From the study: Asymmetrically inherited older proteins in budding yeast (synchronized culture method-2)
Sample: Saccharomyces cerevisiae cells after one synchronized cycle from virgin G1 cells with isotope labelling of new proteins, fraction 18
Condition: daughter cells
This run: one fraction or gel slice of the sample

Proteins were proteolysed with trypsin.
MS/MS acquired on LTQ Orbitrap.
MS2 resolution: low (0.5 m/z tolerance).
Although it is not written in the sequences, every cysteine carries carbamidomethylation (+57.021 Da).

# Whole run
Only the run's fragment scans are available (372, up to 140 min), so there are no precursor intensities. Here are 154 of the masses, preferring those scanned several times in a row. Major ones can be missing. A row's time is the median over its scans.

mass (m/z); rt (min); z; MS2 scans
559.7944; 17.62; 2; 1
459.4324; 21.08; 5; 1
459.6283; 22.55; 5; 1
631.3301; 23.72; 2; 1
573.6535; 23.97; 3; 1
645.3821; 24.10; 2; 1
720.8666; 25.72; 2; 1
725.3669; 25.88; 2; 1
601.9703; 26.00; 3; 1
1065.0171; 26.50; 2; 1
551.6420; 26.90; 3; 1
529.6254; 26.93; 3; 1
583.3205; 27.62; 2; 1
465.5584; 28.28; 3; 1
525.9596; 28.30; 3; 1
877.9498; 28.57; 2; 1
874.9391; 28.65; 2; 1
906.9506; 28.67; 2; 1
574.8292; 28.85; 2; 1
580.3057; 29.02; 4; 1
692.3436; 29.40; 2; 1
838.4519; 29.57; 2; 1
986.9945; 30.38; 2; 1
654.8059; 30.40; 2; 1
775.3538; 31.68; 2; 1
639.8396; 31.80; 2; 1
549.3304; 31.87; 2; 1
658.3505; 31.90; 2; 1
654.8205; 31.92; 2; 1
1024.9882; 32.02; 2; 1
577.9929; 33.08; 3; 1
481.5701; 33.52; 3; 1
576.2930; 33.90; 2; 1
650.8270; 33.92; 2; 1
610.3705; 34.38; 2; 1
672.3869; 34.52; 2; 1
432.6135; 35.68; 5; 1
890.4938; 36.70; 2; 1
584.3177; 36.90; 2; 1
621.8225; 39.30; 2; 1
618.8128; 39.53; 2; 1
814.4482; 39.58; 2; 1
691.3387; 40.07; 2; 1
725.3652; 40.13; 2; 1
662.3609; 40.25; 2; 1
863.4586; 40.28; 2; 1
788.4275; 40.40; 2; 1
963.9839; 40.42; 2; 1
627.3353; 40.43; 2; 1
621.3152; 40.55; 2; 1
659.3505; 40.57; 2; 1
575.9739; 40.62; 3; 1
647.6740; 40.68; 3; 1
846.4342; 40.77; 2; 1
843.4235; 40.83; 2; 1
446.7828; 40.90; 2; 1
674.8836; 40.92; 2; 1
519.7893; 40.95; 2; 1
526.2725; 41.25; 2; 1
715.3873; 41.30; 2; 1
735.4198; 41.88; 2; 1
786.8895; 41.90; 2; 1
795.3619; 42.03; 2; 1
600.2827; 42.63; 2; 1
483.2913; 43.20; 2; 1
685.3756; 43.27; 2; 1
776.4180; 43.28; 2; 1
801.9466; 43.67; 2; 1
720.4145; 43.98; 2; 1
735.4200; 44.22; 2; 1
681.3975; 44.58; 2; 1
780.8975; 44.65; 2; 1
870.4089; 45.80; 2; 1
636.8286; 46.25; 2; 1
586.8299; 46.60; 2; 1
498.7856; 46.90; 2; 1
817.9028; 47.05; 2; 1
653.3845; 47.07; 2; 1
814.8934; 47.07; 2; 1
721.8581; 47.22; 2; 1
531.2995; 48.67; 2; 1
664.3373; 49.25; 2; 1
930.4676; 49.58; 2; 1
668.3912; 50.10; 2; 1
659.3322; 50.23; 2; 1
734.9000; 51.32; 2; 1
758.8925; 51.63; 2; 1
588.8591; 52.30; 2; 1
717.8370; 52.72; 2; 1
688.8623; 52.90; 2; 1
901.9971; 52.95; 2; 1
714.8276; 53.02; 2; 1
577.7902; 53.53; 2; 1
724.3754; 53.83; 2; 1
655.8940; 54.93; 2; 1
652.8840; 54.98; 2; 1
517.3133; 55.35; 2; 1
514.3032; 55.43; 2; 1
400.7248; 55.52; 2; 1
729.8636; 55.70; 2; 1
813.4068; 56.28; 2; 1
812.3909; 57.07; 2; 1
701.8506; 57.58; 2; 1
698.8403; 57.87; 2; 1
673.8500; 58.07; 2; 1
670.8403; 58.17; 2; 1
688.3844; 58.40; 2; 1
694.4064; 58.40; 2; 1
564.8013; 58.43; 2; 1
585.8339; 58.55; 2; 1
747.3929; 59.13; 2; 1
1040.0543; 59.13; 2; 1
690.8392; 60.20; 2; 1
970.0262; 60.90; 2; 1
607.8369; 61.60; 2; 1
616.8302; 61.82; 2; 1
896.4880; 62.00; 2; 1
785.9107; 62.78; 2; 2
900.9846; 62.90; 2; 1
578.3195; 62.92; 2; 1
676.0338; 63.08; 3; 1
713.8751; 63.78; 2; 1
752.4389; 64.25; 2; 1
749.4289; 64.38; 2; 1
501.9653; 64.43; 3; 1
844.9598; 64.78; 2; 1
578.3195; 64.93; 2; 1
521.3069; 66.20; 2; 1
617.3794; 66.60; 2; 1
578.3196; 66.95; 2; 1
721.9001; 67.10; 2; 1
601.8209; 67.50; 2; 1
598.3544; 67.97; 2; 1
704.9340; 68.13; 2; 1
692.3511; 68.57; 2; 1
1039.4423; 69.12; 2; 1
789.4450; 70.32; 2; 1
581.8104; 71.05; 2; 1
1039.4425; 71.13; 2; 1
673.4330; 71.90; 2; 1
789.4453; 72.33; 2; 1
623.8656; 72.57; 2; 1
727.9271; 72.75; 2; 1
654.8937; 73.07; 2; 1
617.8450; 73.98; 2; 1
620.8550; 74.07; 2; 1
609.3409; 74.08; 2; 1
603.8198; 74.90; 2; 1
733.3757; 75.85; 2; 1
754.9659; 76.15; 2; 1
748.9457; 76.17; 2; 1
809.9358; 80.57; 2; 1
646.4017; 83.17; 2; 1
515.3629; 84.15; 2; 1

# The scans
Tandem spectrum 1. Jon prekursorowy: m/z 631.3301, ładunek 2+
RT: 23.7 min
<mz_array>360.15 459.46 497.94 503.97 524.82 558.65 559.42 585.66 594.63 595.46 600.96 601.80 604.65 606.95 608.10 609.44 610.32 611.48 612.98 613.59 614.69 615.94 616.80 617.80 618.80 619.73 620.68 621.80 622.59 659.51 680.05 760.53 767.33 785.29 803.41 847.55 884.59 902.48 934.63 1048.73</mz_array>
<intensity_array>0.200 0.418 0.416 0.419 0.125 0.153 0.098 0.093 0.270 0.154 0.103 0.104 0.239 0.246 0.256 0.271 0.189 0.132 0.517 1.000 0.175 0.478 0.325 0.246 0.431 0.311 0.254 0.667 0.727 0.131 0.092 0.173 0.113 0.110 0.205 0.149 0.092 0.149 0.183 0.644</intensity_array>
Hits:
* NVNSSTTVVNAR	0.99
From: Ras-like protein 2 (RAS2, P01120)
Peak annotations:
360.15  y3
459.46  y4
524.82  y10 2+
558.65  y5
622.59  precursor-H2O 2+
659.51  y6
760.53  y7
803.41  b8
847.55  y8
884.59  b9-H2O
902.48  b9
934.63  y9
1048.73  y10

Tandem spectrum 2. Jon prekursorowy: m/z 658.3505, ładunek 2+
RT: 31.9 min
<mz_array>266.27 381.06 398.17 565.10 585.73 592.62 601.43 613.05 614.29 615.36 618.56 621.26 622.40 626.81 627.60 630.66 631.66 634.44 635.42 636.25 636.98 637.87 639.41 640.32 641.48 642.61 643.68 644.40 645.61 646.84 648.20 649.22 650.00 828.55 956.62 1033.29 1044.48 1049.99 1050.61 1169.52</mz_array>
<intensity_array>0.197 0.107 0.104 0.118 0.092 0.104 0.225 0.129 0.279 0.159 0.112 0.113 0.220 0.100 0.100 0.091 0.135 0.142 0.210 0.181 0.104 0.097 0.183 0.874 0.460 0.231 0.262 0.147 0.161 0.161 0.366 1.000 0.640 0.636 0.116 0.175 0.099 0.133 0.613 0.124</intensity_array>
Hits:
* NMNK(+6.02)PCALDLK(+6.02)	0.98
From: Inositol hexakisphosphate kinase 1 (KCS1, Q12494)
Peak annotations:
266.27  y2
381.06  y3
601.43  y10 2+
649.22  precursor-H2O 2+
956.62  y8
1050.61  b9

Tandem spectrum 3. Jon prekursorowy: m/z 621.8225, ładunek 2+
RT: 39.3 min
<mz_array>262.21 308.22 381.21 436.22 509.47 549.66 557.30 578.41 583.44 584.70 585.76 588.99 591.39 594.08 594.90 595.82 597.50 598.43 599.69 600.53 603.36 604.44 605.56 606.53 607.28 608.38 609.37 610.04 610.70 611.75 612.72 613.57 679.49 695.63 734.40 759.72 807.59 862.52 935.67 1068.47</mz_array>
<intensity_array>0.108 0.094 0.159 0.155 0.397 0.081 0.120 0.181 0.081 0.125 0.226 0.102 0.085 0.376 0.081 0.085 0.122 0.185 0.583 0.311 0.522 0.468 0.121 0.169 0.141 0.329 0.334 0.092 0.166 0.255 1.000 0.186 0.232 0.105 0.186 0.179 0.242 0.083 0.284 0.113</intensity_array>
Hits:
* CFQQAVQLSR(+6.02)	0.99
From: 2-hydroxyacyl-CoA lyase (PXP1, P39994)
Peak annotations:
308.22  b2
381.21  y3
436.22  b3
509.47  y4
591.39  y5-NH3
608.38  y5
612.72  precursor-H2O 2+
679.49  y6
734.40  b6
807.59  y7
862.52  b7
935.67  y8

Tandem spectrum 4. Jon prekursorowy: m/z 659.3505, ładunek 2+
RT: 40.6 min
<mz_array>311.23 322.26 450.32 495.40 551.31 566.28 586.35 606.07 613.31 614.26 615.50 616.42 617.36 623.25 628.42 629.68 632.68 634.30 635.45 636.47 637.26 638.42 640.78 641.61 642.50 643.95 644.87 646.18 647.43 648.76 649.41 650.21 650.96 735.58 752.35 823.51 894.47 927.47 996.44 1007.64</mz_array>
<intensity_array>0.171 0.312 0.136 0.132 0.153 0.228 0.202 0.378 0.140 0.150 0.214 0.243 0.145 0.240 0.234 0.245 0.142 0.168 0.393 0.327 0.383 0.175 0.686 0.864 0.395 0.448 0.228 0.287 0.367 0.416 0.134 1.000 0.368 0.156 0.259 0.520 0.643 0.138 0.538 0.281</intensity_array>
Hits:
* NPVLAANSTQFR	0.99
From: Invertase 2 (SUC2, P00724)
Peak annotations:
311.23  b3
322.26  y2
450.32  y3
495.40  b5
551.31  y4
566.28  b6
650.21  precursor-H2O 2+
752.35  y6
823.51  y7
894.47  y8
996.44  b10
1007.64  y9

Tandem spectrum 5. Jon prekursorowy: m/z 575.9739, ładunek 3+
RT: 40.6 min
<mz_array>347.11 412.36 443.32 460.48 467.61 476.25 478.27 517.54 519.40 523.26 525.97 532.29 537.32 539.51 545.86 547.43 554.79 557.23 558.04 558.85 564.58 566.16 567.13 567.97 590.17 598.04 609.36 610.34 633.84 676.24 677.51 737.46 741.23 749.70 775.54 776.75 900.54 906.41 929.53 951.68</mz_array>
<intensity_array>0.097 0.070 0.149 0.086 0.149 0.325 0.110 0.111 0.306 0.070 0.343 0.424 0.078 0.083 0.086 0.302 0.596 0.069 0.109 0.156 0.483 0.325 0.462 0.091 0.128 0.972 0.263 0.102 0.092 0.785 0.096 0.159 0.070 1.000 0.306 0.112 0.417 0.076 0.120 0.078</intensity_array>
Hits:
* NNFRPPPQVESSVVR	0.99
From: Dimethyladenosine transferase (DIM1, P41819)
Peak annotations:
412.36  b7 2+
443.32  y4-NH3 or y8-H2O 2+
460.48  y4
476.25  b8 2+
525.97  b9 2+
532.29  b4
547.43  y5
590.17  b10 2+
598.04  y11 2+
633.84  b11 2+
676.24  y6 or y12 2+
677.51  b12 2+
749.70  y13 2+
775.54  y7
951.68  b8

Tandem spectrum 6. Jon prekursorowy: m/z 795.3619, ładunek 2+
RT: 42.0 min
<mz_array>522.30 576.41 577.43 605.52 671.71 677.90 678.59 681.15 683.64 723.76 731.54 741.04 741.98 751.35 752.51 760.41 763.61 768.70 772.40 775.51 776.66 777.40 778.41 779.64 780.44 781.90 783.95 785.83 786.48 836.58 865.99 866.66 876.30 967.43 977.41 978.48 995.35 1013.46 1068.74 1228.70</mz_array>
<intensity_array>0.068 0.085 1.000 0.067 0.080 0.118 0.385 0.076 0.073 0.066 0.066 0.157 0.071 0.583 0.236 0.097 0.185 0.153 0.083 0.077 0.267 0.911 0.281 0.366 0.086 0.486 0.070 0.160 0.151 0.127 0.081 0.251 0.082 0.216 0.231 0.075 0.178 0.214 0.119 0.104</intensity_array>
Hits:
* CSNCTTSTTPLWR(+6.02)	0.99
From: Transcriptional regulatory protein GAT1 (GAT1, P43574)
Peak annotations:
522.30  b4
577.43  y4
605.52  b5-H2O
678.59  y5
779.64  y6
786.48  precursor-H2O 2+
866.66  y7
967.43  y8
995.35  b9-H2O
1013.46  b9
1068.74  y9
1228.70  y10

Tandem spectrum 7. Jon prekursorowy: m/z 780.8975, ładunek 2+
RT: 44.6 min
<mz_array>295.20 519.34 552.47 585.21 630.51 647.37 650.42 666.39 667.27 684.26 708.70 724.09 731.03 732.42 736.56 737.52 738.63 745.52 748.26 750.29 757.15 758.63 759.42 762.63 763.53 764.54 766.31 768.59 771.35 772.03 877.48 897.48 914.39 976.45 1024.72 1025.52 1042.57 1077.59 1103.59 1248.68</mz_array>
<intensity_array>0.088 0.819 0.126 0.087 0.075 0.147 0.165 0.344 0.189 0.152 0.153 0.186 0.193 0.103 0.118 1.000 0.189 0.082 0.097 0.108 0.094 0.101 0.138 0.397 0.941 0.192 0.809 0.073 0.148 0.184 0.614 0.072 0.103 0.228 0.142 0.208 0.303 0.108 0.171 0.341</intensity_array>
Hits:
* NPTGNTVVMQPQFK	0.99
From: Small ribosomal subunit protein mS46 (RSM28, Q03430)
Peak annotations:
295.20  b3-H2O
519.34  y4
585.21  b6
630.51  y5-NH3
647.37  y5
666.39  b7-H2O or y12-H2O 2+
684.26  b7
724.09  y13 2+
772.03  precursor-H2O 2+
877.48  y7
897.48  b9-NH3
914.39  b9
976.45  y8
1025.52  b10-NH3
1042.57  b10
1077.59  y9
1248.68  y11

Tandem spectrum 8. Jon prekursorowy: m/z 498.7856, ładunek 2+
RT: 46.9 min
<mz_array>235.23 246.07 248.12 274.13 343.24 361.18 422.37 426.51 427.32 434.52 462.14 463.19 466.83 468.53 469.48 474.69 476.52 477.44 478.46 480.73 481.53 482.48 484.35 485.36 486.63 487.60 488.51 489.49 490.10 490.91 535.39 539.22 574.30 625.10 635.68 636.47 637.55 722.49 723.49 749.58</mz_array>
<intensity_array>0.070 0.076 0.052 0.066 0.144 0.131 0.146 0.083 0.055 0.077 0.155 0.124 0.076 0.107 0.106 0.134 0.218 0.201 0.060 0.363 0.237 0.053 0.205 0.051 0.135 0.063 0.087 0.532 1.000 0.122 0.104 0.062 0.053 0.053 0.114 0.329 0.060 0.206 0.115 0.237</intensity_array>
Hits:
* CSITIQLR(+6.02)	0.95
From: Chromatin structure-remodeling complex protein RSC6 (RSC6, P25632)
Peak annotations:
248.12  b2
343.24  b3-H2O
361.18  b3
422.37  y3
462.14  b4
490.10  precursor-H2O 2+
535.39  y4
636.47  y5
637.55  y5 iso1
749.58  y6

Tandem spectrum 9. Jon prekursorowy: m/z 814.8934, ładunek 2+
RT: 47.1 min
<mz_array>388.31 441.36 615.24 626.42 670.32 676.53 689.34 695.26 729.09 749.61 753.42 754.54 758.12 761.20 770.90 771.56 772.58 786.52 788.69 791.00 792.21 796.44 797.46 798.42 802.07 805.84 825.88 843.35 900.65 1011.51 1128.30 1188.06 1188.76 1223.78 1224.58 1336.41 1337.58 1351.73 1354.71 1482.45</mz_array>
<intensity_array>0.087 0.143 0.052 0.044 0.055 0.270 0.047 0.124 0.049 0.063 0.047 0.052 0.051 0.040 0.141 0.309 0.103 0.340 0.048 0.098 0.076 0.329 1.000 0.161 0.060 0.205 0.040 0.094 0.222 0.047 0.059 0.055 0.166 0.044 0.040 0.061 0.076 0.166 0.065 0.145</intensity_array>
Hits:
* NYYCQNPSTLIQK	0.99
From: Cyclin CCL1 (CCL1, P37366)
Peak annotations:
388.31  y3
441.36  b3
676.53  y11 2+
689.34  y6
729.09  b5
758.12  y12 2+
786.52  y7
805.84  precursor-H2O 2+
843.35  b6
900.65  y8
1011.51  y9-NH3
1128.30  b9
1188.76  y10
1337.58  b11-NH3
1351.73  y11
1354.71  b11
1482.45  b12

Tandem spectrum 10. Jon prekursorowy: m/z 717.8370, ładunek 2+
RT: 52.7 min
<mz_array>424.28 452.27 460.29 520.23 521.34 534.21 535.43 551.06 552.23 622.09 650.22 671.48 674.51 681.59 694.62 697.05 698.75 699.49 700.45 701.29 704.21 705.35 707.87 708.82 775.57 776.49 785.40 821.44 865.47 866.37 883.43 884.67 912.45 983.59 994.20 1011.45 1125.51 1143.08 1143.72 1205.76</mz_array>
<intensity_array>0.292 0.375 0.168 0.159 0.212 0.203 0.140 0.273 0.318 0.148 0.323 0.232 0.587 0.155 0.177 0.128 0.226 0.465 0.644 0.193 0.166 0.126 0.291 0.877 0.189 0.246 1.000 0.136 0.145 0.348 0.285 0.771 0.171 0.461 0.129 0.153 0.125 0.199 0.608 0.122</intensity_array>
Hits:
* CMCVVNLQNYK(+6.02)	0.99
From: Large ribosomal subunit protein mL67 (MHR1, Q06630)
Peak annotations:
424.28  a3
452.27  b3
551.06  b4
650.22  b5
671.48  y5
708.82  precursor-H2O 2+
785.40  y6
884.67  y7
983.59  y8
1143.72  y9

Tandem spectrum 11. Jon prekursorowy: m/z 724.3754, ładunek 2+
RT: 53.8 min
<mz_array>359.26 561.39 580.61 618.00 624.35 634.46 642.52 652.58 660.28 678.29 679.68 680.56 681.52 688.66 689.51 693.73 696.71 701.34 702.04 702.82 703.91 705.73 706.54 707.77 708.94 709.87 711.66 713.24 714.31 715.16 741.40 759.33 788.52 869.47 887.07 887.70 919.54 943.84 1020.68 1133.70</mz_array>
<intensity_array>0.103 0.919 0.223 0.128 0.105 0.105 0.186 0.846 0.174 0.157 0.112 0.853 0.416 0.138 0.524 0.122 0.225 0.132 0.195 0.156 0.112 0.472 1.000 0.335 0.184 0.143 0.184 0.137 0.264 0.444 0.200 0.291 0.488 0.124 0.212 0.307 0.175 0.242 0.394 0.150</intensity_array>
Hits:
* NVTITMVQPGTMR	0.99
From: Uncharacterized oxidoreductase YNL181W (PBR1, P53878)
Peak annotations:
561.39  y5
618.00  y11 2+
642.52  b6-H2O
660.28  b6
689.51  y6
715.16  precursor-H2O 2+
741.40  b7-H2O
759.33  b7
788.52  y7
869.47  b8-H2O
887.70  b8
919.54  y8
1020.68  y9
1133.70  y10

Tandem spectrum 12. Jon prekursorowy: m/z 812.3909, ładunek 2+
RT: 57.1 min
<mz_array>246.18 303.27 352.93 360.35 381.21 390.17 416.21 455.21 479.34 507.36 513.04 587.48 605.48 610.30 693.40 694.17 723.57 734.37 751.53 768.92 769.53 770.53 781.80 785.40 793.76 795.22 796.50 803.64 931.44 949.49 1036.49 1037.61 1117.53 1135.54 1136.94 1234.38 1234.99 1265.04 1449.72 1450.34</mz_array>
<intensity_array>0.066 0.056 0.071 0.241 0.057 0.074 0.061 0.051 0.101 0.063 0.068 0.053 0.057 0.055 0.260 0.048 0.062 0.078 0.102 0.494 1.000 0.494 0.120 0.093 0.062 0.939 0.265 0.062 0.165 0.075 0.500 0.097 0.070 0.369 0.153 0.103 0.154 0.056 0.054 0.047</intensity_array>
Hits:
* CTGAVVSQQWFGGAR	0.99
From: Delta-1-pyrroline-5-carboxylate dehydrogenase, mitochondrial (PUT2, P07275)
Peak annotations:
246.18  y2
303.27  y3
360.35  y4
390.17  b4
507.36  y5
693.40  y6
723.57  y14-H2O 2+
785.40  b8-H2O
931.44  b9
949.49  y8
1036.49  y9
1037.61  y9 iso1
1135.54  y10
1449.72  b14

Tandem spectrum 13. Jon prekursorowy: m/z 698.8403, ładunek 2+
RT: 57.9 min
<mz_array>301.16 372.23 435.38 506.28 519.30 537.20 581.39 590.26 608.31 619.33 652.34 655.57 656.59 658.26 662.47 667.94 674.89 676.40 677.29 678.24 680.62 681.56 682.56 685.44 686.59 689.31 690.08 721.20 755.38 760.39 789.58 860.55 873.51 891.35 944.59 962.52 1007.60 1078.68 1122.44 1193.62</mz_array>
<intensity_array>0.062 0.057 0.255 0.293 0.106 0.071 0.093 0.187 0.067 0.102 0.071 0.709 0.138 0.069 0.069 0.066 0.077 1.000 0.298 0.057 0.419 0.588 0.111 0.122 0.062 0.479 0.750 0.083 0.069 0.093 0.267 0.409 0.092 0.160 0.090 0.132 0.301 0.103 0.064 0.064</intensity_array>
Hits:
* CGTAFALGIACAGK	0.99
From: 26S proteasome regulatory subunit RPN2 (RPN2, P32565)
Peak annotations:
301.16  b3-H2O
372.23  b4-H2O
435.38  y4
506.28  y5
519.30  b5-H2O
537.20  b5
581.39  y12-H2O 2+
590.26  b6-H2O
608.31  b6
619.33  y6
676.40  y7
677.29  y7 iso1
690.08  precursor-H2O 2+
760.39  b8-H2O
789.58  y8
860.55  y9
873.51  b9-H2O
891.35  b9
944.59  b10-H2O
962.52  b10
1007.60  y10
1078.68  y11
1122.44  b11
1193.62  b12

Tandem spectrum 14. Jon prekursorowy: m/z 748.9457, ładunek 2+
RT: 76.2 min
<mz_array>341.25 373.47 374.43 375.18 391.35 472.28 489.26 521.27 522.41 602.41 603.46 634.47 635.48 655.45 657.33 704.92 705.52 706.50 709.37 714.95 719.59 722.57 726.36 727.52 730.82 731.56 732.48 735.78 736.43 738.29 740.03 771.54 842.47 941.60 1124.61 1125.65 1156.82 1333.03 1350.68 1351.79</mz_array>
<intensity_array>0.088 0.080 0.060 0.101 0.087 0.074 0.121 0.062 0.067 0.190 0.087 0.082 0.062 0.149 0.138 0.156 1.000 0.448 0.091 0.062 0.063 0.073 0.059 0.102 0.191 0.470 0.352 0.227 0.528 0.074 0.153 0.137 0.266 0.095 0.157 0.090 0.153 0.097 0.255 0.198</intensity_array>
Hits:
* NLISQVANGQVLIK	0.99
From: Dolichyl-diphosphooligosaccharide--protein glycosyltransferase subunit 1 (OST1, P41543)
Peak annotations:
341.25  b3
373.47  y3
472.28  y4
655.45  b6
657.33  y6
709.37  b7-NH3
726.36  b7
740.03  precursor-H2O 2+
771.54  y7
842.47  y8
941.60  y9
1124.61  b11
1125.65  b11 iso1
1156.82  y11
1350.68  b13
1351.79  b13 iso1

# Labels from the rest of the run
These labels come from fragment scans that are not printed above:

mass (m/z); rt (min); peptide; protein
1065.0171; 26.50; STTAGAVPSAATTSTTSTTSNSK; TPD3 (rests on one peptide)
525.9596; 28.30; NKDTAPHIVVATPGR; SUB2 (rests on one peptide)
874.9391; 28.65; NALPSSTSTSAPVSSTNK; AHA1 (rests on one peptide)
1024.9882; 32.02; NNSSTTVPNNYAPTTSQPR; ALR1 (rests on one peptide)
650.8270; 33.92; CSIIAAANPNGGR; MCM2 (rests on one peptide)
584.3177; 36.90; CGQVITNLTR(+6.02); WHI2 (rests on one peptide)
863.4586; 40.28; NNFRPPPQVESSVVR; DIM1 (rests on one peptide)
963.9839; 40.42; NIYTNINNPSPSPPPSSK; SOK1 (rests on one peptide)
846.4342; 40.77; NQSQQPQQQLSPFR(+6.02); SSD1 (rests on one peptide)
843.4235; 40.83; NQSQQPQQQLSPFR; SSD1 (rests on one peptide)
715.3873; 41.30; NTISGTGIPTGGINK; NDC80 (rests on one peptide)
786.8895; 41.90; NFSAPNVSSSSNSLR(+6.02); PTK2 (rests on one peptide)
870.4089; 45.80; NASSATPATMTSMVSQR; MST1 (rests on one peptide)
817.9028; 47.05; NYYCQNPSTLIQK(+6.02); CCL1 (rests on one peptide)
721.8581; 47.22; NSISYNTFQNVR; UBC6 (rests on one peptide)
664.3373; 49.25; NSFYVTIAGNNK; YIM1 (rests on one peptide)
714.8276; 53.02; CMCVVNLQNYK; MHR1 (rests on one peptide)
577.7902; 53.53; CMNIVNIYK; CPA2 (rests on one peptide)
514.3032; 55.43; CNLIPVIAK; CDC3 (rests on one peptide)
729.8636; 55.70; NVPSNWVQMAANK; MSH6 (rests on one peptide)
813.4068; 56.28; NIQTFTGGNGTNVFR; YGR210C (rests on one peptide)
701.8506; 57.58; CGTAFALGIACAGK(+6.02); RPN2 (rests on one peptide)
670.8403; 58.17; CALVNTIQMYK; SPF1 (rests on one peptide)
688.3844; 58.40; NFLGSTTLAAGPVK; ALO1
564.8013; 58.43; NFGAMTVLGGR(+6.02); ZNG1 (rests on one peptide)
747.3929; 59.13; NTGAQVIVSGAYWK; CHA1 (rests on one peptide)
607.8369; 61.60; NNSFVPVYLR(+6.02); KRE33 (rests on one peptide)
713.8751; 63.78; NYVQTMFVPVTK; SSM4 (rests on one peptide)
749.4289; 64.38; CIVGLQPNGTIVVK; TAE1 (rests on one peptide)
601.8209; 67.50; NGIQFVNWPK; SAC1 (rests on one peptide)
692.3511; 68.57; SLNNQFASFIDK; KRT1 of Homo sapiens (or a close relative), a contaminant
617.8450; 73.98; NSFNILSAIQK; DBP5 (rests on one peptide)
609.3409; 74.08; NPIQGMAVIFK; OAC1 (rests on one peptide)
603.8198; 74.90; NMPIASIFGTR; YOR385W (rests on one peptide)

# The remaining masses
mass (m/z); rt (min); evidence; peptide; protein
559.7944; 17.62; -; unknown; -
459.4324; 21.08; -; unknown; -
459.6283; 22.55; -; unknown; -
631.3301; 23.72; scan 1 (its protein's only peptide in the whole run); NVNSSTTVVNAR; RAS2 (rests on one peptide)
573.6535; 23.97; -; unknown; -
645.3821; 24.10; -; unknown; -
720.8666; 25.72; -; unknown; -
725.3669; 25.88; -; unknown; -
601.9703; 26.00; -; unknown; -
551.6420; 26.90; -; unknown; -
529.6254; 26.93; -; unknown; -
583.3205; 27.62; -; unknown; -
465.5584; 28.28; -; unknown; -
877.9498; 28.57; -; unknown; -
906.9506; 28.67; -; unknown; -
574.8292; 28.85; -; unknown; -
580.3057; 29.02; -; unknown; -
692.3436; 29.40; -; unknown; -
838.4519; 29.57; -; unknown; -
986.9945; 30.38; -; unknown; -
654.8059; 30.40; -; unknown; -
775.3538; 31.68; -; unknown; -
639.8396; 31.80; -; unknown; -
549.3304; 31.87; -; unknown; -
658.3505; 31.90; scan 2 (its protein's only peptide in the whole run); NMNK(+6.02)PCALDLK(+6.02); KCS1 (rests on one peptide)
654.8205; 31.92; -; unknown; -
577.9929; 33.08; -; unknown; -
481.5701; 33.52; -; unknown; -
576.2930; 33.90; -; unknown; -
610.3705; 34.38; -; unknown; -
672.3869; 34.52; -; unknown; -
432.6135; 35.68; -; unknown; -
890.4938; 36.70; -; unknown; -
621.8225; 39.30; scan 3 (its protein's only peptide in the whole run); CFQQAVQLSR(+6.02); PXP1 (rests on one peptide)
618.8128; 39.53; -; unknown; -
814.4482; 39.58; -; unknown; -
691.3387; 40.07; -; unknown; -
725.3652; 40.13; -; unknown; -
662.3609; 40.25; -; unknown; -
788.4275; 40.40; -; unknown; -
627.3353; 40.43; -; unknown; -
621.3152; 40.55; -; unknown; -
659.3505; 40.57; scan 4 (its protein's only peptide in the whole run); NPVLAANSTQFR; SUC2 (rests on one peptide)
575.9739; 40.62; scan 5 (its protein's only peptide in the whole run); NNFRPPPQVESSVVR; DIM1 (rests on one peptide)
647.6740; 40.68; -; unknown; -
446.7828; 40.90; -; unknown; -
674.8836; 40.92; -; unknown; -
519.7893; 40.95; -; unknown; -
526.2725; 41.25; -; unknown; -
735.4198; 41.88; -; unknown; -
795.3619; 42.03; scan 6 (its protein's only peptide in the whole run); CSNCTTSTTPLWR(+6.02); GAT1 (rests on one peptide)
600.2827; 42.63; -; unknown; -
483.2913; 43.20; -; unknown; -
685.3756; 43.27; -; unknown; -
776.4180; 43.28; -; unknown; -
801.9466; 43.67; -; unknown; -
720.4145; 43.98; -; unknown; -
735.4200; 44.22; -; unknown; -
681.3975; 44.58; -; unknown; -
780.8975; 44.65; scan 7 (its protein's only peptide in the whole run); NPTGNTVVMQPQFK; RSM28 (rests on one peptide)
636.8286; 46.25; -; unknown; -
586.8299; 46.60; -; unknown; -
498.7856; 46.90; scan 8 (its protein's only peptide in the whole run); CSITIQLR(+6.02); RSC6 (rests on one peptide)
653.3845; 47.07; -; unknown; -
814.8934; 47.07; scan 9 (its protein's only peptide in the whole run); NYYCQNPSTLIQK; CCL1 (rests on one peptide)
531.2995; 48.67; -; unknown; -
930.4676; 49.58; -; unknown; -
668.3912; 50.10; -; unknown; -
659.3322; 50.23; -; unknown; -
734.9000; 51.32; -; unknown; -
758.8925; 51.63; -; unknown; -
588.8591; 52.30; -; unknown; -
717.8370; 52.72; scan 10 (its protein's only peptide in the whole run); CMCVVNLQNYK(+6.02); MHR1 (rests on one peptide)
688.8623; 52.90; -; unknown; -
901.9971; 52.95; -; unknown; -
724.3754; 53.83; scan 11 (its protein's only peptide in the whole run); NVTITMVQPGTMR; PBR1 (rests on one peptide)
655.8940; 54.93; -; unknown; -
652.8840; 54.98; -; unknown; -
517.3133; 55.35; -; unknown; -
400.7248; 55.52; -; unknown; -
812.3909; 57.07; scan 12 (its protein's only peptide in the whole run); CTGAVVSQQWFGGAR; PUT2 (rests on one peptide)
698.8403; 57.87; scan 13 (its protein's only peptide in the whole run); CGTAFALGIACAGK; RPN2 (rests on one peptide)
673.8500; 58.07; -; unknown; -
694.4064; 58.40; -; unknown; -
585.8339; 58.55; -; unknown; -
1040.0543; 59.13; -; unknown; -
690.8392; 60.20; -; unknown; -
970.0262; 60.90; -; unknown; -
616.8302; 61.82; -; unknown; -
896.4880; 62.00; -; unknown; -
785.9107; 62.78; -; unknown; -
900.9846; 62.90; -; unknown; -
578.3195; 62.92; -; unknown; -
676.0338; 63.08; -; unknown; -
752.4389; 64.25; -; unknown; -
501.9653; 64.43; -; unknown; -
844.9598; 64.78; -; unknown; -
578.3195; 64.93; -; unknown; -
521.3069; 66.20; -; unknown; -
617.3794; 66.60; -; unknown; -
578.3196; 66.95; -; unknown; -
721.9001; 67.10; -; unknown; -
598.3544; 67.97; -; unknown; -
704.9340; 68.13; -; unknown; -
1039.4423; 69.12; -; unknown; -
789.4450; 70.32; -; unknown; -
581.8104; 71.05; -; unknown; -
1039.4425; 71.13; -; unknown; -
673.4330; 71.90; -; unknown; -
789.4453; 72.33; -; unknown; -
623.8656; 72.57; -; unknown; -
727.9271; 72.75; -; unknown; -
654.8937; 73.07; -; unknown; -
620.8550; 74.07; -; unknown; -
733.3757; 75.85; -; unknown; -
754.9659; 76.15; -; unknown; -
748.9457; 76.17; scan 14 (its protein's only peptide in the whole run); NLISQVANGQVLIK; OST1 (rests on one peptide)
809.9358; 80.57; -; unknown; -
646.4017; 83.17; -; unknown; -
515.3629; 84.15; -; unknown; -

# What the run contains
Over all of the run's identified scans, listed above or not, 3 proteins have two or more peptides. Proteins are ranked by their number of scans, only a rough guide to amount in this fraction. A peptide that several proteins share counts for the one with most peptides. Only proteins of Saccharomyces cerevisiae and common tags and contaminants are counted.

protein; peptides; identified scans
Keratin, type II cytoskeletal 1 (KRT1, P04264, Homo sapiens), a common contaminant; 3; 3
D-arabinono-1,4-lactone oxidase (ALO1, P54783); 2; 2
Pyruvate decarboxylase isozyme 1 (PDC1, P06169); 2; 2